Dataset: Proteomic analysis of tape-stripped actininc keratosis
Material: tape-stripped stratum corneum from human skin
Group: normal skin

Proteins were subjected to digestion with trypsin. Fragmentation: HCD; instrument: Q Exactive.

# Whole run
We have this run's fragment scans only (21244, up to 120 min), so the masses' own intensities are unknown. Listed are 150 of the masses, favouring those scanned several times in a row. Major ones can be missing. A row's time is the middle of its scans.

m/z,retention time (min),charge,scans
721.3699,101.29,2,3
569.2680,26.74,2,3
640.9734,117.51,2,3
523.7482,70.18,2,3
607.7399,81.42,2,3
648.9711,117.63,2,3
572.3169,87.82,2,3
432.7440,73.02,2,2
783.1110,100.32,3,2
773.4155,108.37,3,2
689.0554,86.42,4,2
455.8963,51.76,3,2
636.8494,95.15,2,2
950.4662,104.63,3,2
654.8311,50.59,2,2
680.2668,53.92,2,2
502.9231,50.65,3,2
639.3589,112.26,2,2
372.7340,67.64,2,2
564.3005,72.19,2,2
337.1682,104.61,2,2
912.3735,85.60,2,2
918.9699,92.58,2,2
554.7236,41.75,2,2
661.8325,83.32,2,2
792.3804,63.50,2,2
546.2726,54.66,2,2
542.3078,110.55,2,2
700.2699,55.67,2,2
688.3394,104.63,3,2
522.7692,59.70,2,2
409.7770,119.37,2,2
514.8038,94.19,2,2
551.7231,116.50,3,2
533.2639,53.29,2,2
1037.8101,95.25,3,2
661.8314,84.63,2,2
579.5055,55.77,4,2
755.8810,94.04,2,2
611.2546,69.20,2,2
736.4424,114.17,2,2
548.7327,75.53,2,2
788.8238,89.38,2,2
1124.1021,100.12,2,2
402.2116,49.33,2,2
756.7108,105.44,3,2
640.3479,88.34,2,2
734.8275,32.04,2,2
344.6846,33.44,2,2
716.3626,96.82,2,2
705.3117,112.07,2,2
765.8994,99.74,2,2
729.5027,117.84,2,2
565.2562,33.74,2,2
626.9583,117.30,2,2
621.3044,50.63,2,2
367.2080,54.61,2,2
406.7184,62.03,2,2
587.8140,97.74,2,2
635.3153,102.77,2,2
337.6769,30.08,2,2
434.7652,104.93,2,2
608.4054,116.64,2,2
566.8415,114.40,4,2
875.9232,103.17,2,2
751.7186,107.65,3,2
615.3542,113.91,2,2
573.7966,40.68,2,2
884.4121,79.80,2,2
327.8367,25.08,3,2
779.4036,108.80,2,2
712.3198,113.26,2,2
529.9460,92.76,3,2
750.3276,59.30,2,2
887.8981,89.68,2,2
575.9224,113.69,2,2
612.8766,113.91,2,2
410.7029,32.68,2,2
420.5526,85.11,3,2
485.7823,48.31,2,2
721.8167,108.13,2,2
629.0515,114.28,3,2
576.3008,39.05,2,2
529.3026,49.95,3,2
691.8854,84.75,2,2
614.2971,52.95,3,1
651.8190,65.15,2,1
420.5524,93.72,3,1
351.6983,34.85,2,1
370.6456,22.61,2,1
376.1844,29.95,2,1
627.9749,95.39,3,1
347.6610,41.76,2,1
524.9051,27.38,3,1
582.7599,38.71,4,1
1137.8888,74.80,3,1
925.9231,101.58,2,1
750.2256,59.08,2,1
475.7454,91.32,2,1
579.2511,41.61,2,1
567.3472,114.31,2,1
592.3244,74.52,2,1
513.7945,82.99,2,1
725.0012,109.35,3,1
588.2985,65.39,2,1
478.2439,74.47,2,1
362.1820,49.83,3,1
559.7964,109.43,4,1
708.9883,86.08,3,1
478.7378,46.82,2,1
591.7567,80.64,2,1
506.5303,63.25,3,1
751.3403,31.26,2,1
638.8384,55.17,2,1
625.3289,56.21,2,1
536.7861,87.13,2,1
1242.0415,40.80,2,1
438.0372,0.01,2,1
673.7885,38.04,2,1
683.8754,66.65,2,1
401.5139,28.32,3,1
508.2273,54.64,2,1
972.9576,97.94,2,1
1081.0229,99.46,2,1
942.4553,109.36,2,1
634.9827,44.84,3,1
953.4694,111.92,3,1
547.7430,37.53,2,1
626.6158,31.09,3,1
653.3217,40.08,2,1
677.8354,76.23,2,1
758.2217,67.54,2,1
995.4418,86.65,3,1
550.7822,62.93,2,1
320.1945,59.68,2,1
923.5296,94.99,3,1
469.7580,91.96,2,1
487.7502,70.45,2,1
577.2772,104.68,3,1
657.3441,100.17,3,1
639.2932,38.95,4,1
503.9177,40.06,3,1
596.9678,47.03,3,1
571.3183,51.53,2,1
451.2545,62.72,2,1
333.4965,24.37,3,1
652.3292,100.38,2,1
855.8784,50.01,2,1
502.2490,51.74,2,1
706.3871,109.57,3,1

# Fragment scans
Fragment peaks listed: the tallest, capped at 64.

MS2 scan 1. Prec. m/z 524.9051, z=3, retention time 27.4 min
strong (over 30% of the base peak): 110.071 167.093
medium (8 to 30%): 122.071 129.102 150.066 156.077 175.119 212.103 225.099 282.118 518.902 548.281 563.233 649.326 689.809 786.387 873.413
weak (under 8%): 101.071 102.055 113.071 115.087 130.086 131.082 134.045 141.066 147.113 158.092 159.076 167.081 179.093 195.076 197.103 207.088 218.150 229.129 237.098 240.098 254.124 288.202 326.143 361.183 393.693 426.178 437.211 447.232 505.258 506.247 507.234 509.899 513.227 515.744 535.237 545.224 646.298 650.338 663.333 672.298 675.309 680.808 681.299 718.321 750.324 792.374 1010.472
Proposed sequence: GHSGSHHSHTTSQGR
Match confidence: near certain
Other candidates: none close
Protein: Filaggrin (FLG, P20930)
Peak annotations: imm Q 101.071, imm H 110.071, y1-NH3 158.092, a2 167.093, y1 175.119, int HS-CO 197.103, int HS-H2O 207.088, int HS 225.099, a3 254.124, b3 282.118, y7^2 393.693, b5 426.178, y8^2 437.211, y4 447.232, b10^2 513.227, precursor-H2O^3 518.902, a6 535.237, b6-H2O 545.224, y5 548.281, b6 563.233, y12^2 646.298, y6 649.326, y13-H2O^2 680.808, y13-NH3^2 681.299, y13^2 689.809, y7 786.387, y8 873.413, y9 1010.472

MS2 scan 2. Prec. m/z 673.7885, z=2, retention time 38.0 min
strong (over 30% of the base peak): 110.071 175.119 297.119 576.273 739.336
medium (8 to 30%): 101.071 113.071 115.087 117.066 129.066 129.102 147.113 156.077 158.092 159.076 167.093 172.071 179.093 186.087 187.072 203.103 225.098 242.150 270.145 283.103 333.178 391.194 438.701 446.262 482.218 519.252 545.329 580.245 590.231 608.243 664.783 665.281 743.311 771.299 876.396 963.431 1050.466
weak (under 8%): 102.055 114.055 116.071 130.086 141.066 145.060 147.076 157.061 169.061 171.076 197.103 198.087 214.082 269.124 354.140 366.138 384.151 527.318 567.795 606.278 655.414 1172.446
Proposed sequence: [Gln->pyro-Glu]-QGQSSHYGQTDR
Match confidence: near certain
Other candidates: none close
Protein: Repetin (RPTN, Q6XPR3)
Peak annotations: imm Q 101.071, imm H 110.071, a2 141.066, y1-NH3 158.092, b2 169.061, y1 175.119, int GQ 186.087, int SH-CO 197.103, int SH 225.098, a3 269.124, b3 297.119, b4-H2O 366.138, b4 384.151, y3 391.194, y7^2 438.701, y8^2 482.218, y4 519.252, y5 576.273, a6 580.245, b6-H2O 590.231, b6 608.243, precursor-H2O^2 664.783, precursor-NH3^2 665.281, y6 739.336, a7 743.311, b7 771.299, y7 876.396, y8 963.431, y9 1050.466

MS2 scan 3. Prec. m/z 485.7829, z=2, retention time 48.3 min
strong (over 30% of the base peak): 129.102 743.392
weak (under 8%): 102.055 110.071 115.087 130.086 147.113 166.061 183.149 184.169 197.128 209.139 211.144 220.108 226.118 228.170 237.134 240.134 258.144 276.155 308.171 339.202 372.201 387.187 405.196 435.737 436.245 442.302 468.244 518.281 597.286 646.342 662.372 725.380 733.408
Proposed sequence: VKPQLEEK
Match confidence: near certain
Other candidates: none close
Protein: Cystatin-A (CSTA, P01040)
Peak annotations: imm E 102.055, y1-H2O 129.102, y1-NH3 130.086, y1 147.113, b2-NH3 211.144, b2 228.170, y2-H2O 258.144, y2 276.155, b6-H2O^2 339.202, y6^2 372.201, y3-H2O 387.187, y3 405.196, y7^2 436.245, int PQLE 468.244, y4 518.281, int PQLEE 597.286, y5 646.342, y6-H2O 725.380, y6 743.392

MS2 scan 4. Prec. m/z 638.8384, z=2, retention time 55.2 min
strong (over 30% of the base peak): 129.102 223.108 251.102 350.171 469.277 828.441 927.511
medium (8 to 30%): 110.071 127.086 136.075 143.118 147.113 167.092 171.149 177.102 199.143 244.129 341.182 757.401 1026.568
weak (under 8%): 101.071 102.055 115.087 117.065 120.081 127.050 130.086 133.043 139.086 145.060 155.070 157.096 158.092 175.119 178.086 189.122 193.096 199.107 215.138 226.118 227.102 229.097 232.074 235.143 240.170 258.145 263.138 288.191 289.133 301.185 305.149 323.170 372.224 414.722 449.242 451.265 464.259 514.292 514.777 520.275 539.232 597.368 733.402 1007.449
Proposed sequence: SYVVAC[Carbamidomethyl]KPPQK
Match confidence: near certain
Other candidates: none close
Protein: Ribonuclease 7 (RNASE7, Q9H1E1)
Peak annotations: imm Q 101.071, y1-H2O 129.102, y1-NH3 130.086, imm C(cam) 133.043, imm Y 136.075, y1 147.113, int VV-CO 171.149, int VV 199.143, a2 223.108, int PQ 226.118, int AC[Carbamidomethyl] 232.074, int YV-CO 235.143, b2 251.102, y2-NH3 258.145, int YV 263.138, int C[Carbamidomethyl]K 289.133, int PPQ 323.170, b3 350.171, y3 372.224, y7^2 414.722, b4 449.242, y4-H2O 451.265, y8^2 464.259, y4 469.277, b5 520.275, y5 597.368, y6 757.401, y7 828.441, y8 927.511, y9 1026.568

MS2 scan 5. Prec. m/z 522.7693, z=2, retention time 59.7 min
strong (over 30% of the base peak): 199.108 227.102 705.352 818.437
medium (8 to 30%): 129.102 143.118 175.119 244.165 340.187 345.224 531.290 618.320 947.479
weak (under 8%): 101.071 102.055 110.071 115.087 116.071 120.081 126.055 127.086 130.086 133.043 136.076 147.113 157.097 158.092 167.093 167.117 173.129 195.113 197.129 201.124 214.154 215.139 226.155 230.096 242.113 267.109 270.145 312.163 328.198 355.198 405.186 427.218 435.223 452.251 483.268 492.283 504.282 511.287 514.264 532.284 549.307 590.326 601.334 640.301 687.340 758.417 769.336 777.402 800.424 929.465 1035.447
Proposed sequence: PEISSGEGLR
Match confidence: near certain
Other candidates: none close
Protein: Desmocollin-1 (DSC1, Q08554)
Peak annotations: imm E 102.055, y1-NH3 158.092, int IS-CO 173.129, y1 175.119, a2 199.108, int IS 201.124, b2 227.102, y3-NH3 328.198, b3 340.187, y3 345.224, b4 427.218, y5 531.290, y6 618.320, y7-H2O 687.340, y7 705.352, y8-H2O 800.424, y8 818.437, y9-H2O 929.465, y9 947.479

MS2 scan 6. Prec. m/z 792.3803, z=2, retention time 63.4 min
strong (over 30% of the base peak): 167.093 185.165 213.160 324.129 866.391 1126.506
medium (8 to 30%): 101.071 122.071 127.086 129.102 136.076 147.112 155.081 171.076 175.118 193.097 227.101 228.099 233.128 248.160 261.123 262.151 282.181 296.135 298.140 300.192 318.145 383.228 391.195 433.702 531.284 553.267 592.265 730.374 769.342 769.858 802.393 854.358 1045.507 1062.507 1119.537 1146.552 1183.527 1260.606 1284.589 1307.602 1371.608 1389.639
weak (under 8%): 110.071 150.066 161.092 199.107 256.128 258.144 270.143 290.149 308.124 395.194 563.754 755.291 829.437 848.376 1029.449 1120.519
Proposed sequence: IVSTGPYPSESAM[Oxidation]TK
Match confidence: very likely
Other candidates: none close
Protein: Protein-glutamine gamma-glutamyltransferase E (TGM3, Q08188)
Peak annotations: int GP-CO 127.086, y1-H2O 129.102, imm Y 136.076, y1 147.112, int GP 155.081, a2 185.165, b2 213.160, int PY-CO 233.128, y2 248.160, int TGP 256.128, int PY 261.123, b3-H2O 282.181, b3 300.192, int GPY 318.145, b4-H2O 383.228, y3 395.194, y8^2 433.702, y5 553.267, y10^2 563.754, y11^2 592.265, y7 769.342, y8-CH4SO 802.393, y8-H2O 848.376, y8 866.391, y9 1029.449, y10-CH4SO 1062.507, y11-CH4SO 1119.537, y10 1126.506, y11 1183.527, y12 1284.589, y13-CH4SO 1307.602, y13 1371.608

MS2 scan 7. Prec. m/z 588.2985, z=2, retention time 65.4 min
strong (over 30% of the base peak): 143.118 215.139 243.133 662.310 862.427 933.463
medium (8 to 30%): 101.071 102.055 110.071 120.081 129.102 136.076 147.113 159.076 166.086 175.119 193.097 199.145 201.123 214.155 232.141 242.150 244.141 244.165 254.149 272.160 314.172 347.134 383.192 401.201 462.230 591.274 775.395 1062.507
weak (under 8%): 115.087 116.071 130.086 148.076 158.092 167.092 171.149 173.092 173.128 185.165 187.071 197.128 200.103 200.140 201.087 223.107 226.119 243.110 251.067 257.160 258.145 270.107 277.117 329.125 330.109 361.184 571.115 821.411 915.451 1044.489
Proposed sequence: LEASLAETEGR
Match confidence: near certain
Other candidates: none close
Protein: Keratin, type I cytoskeletal 10 (KRT10, P13645) (or a close relative)
Peak annotations: imm E 102.055, y1-NH3 158.092, int AS 159.076, int EA-CO 173.092, int SL-CO 173.128, y1 175.119, int EG 187.071, int EA 201.087, int SL 201.123, a2 215.139, y2 232.141, b2 243.133, int ASL-H2O 254.149, int ASL 272.160, b3 314.172, y3 361.184, b4-H2O 383.192, b4 401.201, y4 462.230, y5 591.274, y6 662.310, y7 775.395, y8 862.427, y9-H2O 915.451, y9 933.463, y10-H2O 1044.489, y10 1062.507

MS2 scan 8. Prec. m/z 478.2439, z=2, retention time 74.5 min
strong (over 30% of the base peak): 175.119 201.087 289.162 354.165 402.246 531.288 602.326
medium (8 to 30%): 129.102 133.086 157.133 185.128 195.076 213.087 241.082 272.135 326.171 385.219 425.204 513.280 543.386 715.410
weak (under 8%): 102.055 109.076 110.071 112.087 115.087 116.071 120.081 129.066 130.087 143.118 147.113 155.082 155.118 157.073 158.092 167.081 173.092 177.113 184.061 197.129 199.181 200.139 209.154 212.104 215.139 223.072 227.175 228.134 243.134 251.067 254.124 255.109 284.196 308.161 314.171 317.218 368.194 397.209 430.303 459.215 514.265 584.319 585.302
Proposed sequence: [Gln->pyro-Glu]-QEIAEINR
Match confidence: near certain
Other candidates: none close
Protein: Keratin, type II cytoskeletal 6A (KRT6A, P02538) (or a close relative)
Peak annotations: imm E 102.055, imm R-NH3 112.087, int IA-CO 157.133, y1-NH3 158.092, int AE-CO 173.092, y1 175.119, int IA 185.128, int IN-CO 200.139, int AE 201.087, a2 213.087, int EI-CO 215.139, b2-H2O 223.072, int IN 228.134, b2 241.082, int EI 243.134, y2-NH3 272.135, y2 289.162, int EIA 314.171, a3 326.171, b3 354.165, y3-NH3 385.219, a4 397.209, y3 402.246, b4 425.204, y4-H2O 513.280, y4-NH3 514.265, y4 531.288, y5-H2O 584.319, y5-NH3 585.302, y5 602.326, y6 715.410

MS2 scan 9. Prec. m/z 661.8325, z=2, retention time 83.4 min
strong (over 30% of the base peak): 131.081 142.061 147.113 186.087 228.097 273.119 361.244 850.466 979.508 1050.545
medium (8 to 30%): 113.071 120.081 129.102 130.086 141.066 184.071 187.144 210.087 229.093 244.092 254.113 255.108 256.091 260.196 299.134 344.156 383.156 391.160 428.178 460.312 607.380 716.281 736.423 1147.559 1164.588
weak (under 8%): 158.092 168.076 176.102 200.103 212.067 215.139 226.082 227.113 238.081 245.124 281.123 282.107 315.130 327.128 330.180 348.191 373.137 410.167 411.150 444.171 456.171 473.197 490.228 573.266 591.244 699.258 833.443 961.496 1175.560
Proposed sequence: [Carbamidomethyl]-TNAENEFVTIK
Match confidence: likely
Other candidates: none close
Protein: Keratin, type II cytoskeletal 1 (KRT1, P04264) (or a close relative), if the peptide is right
Peak annotations: imm F 120.081, y1-H2O 129.102, y1-NH3 130.086, a1 131.081, y1 147.113, int NA-CO 158.092, int NA 186.087, int TI-CO 187.144, int TI 215.139, int EN-H2O 226.082, int EN 244.092, a2 245.124, b2-H2O 255.108, b2-NH3 256.091, y2 260.196, b2 273.119, int NAE 315.130, b3-NH3 327.128, int FVT-H2O 330.180, b3 344.156, int FVT 348.191, y3 361.244, int ENE 373.137, int NEF 391.160, int AENE 444.171, b4-NH3 456.171, y4 460.312, b4 473.197, int NEFV 490.228, y5 607.380, b6-NH3 699.258, b6 716.281, y6 736.423, y7-NH3 833.443, y7 850.466, y8-H2O 961.496, y8 979.508, y9 1050.545, y10-NH3 1147.559, y10 1164.588

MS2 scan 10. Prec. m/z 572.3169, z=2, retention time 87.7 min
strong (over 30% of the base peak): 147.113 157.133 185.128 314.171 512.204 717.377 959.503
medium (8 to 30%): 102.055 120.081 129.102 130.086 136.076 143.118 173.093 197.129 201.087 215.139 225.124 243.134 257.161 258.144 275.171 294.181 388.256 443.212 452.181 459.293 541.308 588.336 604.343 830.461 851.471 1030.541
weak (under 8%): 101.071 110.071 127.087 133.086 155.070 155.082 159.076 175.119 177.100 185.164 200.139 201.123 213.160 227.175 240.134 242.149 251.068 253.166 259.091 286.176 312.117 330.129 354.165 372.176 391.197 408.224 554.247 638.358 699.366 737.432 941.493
Proposed sequence: LAELEEALQK
Match confidence: near certain
Other candidates: none close
Protein: Keratin, type II cytoskeletal 5 (KRT5, P13647) (or a close relative)
Peak annotations: imm Q 101.071, imm E 102.055, y1-H2O 129.102, y1-NH3 130.086, y1 147.113, a2 157.133, int AE-CO 173.093, b2 185.128, int AE 201.087, int EL-CO 215.139, int EL-H2O 225.124, int LQ 242.149, int EL 243.134, y2-H2O 257.161, y2-NH3 258.144, int EE 259.091, y2 275.171, a3 286.176, int EEA-H2O 312.117, b3 314.171, int EEA 330.129, int ELE-H2O 354.165, int ELE 372.176, y3 388.256, int AELE 443.212, y4 459.293, y5 588.336, y6-H2O 699.366, y6 717.377, y7 830.461, y8-H2O 941.493, y8 959.503, y9 1030.541

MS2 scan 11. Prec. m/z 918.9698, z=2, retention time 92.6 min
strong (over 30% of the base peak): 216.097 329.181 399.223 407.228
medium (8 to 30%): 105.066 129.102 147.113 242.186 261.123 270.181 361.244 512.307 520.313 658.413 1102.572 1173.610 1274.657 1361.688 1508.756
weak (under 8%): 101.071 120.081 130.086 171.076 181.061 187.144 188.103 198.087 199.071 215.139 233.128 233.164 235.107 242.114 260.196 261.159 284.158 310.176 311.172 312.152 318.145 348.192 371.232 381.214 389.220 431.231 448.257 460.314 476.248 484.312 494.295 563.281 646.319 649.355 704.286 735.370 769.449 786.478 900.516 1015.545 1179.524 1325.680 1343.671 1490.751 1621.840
Proposed sequence: SQIFSTASDNQPTVTIK
Match confidence: near certain
Other candidates: none close
Protein: Endoplasmic reticulum chaperone BiP (HSPA5, P11021)
Peak annotations: imm Q 101.071, imm F 120.081, y1-H2O 129.102, y1-NH3 130.086, y1 147.113, int TI-CO 187.144, a2 188.103, b2-H2O 198.087, b2-NH3 199.071, int TI 215.139, b2 216.097, int IF-CO 233.164, int FS 235.107, y2-H2O 242.186, y2 260.196, int IF 261.159, b3-H2O 311.172, b3-NH3 312.152, b3 329.181, int IFS 348.192, y3 361.244, int QIF 389.220, int PTVT 399.223, a4 448.257, y4 460.314, b4 476.248, int PTVTI 512.307, b5 563.281, b6-H2O 646.319, y6 658.413, b7 735.370, y7-NH3 769.449, y7 786.478, y8 900.516, y9 1015.545, y10 1102.572, y11 1173.610, b11 1179.524, y12 1274.657, y13-H2O 1343.671, y13 1361.688, y14-H2O 1490.751, y14 1508.756, y15 1621.840

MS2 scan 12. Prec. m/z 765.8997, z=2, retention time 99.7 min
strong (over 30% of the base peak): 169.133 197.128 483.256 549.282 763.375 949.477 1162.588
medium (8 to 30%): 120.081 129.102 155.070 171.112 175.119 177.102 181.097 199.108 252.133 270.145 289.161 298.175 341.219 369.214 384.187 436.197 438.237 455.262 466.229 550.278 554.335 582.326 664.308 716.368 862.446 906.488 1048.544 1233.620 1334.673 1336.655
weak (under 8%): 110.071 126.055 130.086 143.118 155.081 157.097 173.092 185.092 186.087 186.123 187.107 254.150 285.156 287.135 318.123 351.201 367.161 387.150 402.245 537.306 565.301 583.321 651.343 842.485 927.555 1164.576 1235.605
Proposed sequence: VPTANVSVVDLTC[Carbamidomethyl]R
Match confidence: near certain
Other candidates: none close
Protein: Glyceraldehyde-3-phosphate dehydrogenase (GAPDH, P04406)
Peak annotations: int TA-H2O 155.081, a2 169.133, int PT-CO 171.112, int TA 173.092, y1 175.119, int PT-H2O 181.097, int AN 186.087, int VS 187.107, b2 197.128, int PT 199.108, int PTA-H2O 252.133, int PTA 270.145, int ANV 285.156, int TAN 287.135, b3 298.175, y2-NH3 318.123, a4 341.219, b4-H2O 351.201, b4 369.214, int PTAN 384.187, y3 436.197, a5 455.262, b5-NH3 466.229, b5 483.256, y4 549.282, b6-NH3 565.301, b6 582.326, b7-H2O 651.343, y5 664.308, y13^2 716.368, y6 763.375, y7 862.446, y8 949.477, y9 1048.544, y10 1162.588, y11 1233.620, y12 1334.673

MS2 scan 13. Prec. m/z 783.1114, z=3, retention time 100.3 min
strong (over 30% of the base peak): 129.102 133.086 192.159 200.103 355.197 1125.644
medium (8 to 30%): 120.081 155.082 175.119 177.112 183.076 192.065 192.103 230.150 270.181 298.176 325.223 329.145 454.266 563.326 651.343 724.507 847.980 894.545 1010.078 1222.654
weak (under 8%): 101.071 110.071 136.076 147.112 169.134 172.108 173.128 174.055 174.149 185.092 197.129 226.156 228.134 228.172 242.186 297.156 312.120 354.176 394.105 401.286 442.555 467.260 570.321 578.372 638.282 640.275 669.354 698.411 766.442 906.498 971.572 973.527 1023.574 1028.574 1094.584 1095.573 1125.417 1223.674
Proposed sequence: AQEPVKGPVSTKPGSC[Carbamidomethyl]PIILIR
Match confidence: near certain
Other candidates: none close
Protein: Elafin (PI3, P19957)
Peak annotations: imm Q 101.071, a2 172.108, y1 175.119, b2-NH3 183.076, b2 200.103, b3-NH3 312.120, int PVK 325.223, b3 329.145, y3 401.286, int EPVK 454.266, y10^2 563.326, y6 724.507, y16^2 847.980, b9 906.498, y8 971.572, b11 1094.584, y10 1125.644

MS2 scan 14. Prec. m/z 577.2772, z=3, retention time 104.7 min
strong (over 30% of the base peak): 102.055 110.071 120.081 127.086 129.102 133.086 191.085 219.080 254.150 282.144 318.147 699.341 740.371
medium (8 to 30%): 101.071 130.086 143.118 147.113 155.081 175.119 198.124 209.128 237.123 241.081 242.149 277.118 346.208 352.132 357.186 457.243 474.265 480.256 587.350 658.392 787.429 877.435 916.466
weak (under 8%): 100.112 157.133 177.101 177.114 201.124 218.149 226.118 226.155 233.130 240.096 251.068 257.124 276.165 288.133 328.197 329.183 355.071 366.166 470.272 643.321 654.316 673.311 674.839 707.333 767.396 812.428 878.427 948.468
Proposed sequence: M[Oxidation]AVGFM[Oxidation]LAHPYGFTR
Match confidence: near certain
Other candidates: none close
Protein: Alpha-amylase 1A (AMY1A, P0DUB6) (or a close relative)
Peak annotations: imm H 110.071, imm F 120.081, b2-CH4SO 155.081, y1 175.119, a2 191.085, b2 219.080, b3-CH4SO 254.150, y2 276.165, b3 318.147, int GFM[Oxidation] 352.132, y4 480.256, y5 643.321, y6 740.371, y7 877.435, y8 948.468

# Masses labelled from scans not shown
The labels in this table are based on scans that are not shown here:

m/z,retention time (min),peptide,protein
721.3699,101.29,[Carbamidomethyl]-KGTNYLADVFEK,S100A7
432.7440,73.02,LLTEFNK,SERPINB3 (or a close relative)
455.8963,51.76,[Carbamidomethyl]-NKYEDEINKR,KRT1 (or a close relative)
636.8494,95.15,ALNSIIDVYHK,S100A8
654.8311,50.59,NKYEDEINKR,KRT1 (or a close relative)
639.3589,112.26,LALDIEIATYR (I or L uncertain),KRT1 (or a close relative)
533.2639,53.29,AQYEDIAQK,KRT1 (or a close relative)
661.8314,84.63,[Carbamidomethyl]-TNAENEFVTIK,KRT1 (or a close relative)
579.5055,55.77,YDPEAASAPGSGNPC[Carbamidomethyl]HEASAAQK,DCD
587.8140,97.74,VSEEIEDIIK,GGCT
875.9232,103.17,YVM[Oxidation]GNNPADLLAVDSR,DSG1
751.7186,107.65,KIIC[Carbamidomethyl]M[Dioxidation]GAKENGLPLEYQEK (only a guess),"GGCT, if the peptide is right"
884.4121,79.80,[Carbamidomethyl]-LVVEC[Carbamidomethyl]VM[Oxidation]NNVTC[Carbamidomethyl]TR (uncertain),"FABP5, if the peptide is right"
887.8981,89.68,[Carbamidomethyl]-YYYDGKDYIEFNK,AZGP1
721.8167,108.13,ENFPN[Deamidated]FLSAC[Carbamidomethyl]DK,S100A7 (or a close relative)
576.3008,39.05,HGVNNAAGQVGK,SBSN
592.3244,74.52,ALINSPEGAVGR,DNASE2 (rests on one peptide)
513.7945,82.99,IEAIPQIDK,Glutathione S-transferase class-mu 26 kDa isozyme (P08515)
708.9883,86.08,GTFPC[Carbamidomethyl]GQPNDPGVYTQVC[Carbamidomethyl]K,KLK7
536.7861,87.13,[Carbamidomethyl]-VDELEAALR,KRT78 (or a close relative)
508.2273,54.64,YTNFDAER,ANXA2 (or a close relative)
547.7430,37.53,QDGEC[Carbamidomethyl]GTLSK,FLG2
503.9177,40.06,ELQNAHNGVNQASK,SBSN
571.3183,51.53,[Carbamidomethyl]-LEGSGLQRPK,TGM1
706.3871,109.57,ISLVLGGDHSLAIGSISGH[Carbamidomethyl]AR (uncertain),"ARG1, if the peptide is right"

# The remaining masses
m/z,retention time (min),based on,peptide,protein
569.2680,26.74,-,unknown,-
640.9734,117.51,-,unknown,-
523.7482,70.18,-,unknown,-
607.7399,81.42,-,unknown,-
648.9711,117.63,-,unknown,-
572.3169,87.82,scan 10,LAELEEALQK,KRT5 (or a close relative)
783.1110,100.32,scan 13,AQEPVKGPVSTKPGSC[Carbamidomethyl]PIILIR,PI3
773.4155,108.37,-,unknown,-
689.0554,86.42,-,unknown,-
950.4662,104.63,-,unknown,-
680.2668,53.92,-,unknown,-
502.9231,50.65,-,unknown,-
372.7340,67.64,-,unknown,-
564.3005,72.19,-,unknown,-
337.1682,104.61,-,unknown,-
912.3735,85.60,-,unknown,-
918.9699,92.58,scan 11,SQIFSTASDNQPTVTIK,HSPA5
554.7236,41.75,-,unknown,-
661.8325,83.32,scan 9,[Carbamidomethyl]-TNAENEFVTIK (uncertain),"KRT1 (or a close relative), if the peptide is right"
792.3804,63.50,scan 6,IVSTGPYPSESAM[Oxidation]TK,TGM3
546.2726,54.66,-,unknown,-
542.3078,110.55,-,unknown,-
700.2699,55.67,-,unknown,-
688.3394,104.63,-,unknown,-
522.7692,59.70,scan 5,PEISSGEGLR,DSC1
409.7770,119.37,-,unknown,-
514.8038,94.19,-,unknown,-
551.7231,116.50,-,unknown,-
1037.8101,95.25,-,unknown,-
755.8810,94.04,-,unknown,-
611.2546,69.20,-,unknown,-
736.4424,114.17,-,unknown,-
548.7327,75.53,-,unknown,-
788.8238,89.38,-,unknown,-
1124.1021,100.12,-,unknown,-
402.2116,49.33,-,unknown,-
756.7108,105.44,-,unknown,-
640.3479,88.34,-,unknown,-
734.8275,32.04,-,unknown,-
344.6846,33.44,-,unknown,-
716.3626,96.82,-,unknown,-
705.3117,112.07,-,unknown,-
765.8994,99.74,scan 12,VPTANVSVVDLTC[Carbamidomethyl]R,GAPDH
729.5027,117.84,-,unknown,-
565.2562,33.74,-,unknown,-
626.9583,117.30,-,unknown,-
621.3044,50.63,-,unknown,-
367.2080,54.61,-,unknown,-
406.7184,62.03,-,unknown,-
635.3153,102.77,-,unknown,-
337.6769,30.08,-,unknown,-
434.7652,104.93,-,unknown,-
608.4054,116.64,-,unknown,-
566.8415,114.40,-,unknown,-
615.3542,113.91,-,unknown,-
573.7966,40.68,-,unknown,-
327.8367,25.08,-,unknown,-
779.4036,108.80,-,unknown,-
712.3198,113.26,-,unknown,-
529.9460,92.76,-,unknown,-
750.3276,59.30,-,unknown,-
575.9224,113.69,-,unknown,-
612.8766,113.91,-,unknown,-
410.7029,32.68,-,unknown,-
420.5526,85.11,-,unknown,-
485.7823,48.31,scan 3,VKPQLEEK,CSTA
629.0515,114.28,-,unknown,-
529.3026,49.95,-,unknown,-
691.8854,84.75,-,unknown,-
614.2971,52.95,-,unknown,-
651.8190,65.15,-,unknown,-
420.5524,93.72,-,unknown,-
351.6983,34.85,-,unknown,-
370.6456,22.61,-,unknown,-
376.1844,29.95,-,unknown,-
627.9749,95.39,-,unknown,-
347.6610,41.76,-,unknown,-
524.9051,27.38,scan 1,GHSGSHHSHTTSQGR,FLG
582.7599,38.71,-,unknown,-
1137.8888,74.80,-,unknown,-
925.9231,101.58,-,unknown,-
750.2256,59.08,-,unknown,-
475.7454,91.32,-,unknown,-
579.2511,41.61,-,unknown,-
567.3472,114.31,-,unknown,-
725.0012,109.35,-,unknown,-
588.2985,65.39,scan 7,LEASLAETEGR,KRT10 (or a close relative)
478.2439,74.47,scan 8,[Gln->pyro-Glu]-QEIAEINR,KRT6A (or a close relative)
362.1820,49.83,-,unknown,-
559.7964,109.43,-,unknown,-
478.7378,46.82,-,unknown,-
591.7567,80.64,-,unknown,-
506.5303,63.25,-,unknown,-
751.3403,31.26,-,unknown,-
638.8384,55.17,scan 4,SYVVAC[Carbamidomethyl]KPPQK,RNASE7
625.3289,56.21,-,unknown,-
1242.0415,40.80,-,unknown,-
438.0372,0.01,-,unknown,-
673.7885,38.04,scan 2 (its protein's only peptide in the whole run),[Gln->pyro-Glu]-QGQSSHYGQTDR,RPTN (rests on one peptide)
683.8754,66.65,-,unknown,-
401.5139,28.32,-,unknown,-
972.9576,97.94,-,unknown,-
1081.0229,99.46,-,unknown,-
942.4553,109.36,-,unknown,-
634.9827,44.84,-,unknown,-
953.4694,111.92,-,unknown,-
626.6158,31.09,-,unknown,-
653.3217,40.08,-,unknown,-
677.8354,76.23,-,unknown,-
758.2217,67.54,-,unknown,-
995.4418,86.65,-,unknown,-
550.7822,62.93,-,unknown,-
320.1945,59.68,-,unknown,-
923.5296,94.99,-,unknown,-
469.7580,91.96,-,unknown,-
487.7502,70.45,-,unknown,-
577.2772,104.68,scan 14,M[Oxidation]AVGFM[Oxidation]LAHPYGFTR,AMY1A (or a close relative)
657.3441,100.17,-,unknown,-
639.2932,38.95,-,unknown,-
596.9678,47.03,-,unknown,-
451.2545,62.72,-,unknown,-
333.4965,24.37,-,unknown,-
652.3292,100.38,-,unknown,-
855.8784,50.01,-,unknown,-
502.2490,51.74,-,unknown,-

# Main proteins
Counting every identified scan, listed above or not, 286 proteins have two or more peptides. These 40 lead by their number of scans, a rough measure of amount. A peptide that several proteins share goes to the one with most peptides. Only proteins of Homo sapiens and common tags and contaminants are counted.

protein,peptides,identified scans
"Keratin, type II cytoskeletal 2 epidermal (KRT2, P35908)",115,256
"Filaggrin (FLG, P20930)",121,233
"Keratin, type I cytoskeletal 10 (KRT10, P13645)",100,216
"Keratin, type II cytoskeletal 1 (KRT1, P04264)",73,184
"Suprabasin (SBSN, Q6UWP8)",55,147
"Dermcidin (DCD, P81605)",31,96
"Desmoglein-1 (DSG1, Q02413)",42,78
"Protein-glutamine gamma-glutamyltransferase E (TGM3, Q08188)",50,76
"Caspase-14 (CASP14, P31944)",33,73
"Desmocollin-1 (DSC1, Q08554)",32,68
"Albumin (ALB, P02768)",36,64
"Filaggrin-2 (FLG2, Q5D862)",40,63
"Serpin B3 (SERPINB3, P29508)",24,59
"Hemoglobin subunit beta (HBB, P68871)",13,59
"Zinc-alpha-2-glycoprotein (AZGP1, P25311)",28,56
"Keratin, type I cytoskeletal 14 (KRT14, P02533)",29,53
"Protein S100-A7 (S100A7, P31151)",16,53
"Fatty acid-binding protein 5 (FABP5, Q01469)",15,53
"Alpha-2-macroglobulin-like protein 1 (A2ML1, A8K2U0)",29,45
"Keratin, type II cytoskeletal 5 (KRT5, P13647)",22,45
"Keratin, type II cytoskeletal 6A (KRT6A, P02538)",30,44
"Serpin A12 (SERPINA12, Q8IW75)",23,41
"Glyceraldehyde-3-phosphate dehydrogenase (GAPDH, P04406)",21,41
"Trypsin (P00761, Sus scrofa), a common contaminant",15,40
"Hemoglobin subunit alpha (HBA1, P69905)",18,38
"Annexin A2 (ANXA2, P07355)",24,37
"Desmocollin-3 (DSC3, Q14574)",18,36
"Keratin, type I cytoskeletal 9 (KRT9, P35527)",22,35
"Cystatin-A (CSTA, P01040)",20,33
"Galectin-7 (LGALS7, P47929)",19,33
"Protein S100-A9 (S100A9, P06702)",9,33
"Cathepsin L2 (CTSV, O60911)",17,29
"Calmodulin-like protein 5 (CALML5, Q9NZT1)",12,29
"Alpha-amylase 1A (AMY1A, P0DUB6)",18,27
"Cathepsin D (CTSD, P07339)",16,27
"Protein S100-A8 (S100A8, P05109)",10,27
"Vinculin (VCL, P18206)",21,26
"Arginase-1 (ARG1, P05089)",18,26
"Catalase (CAT, P04040)",17,26
"Lactotransferrin (LTF, P02788)",19,24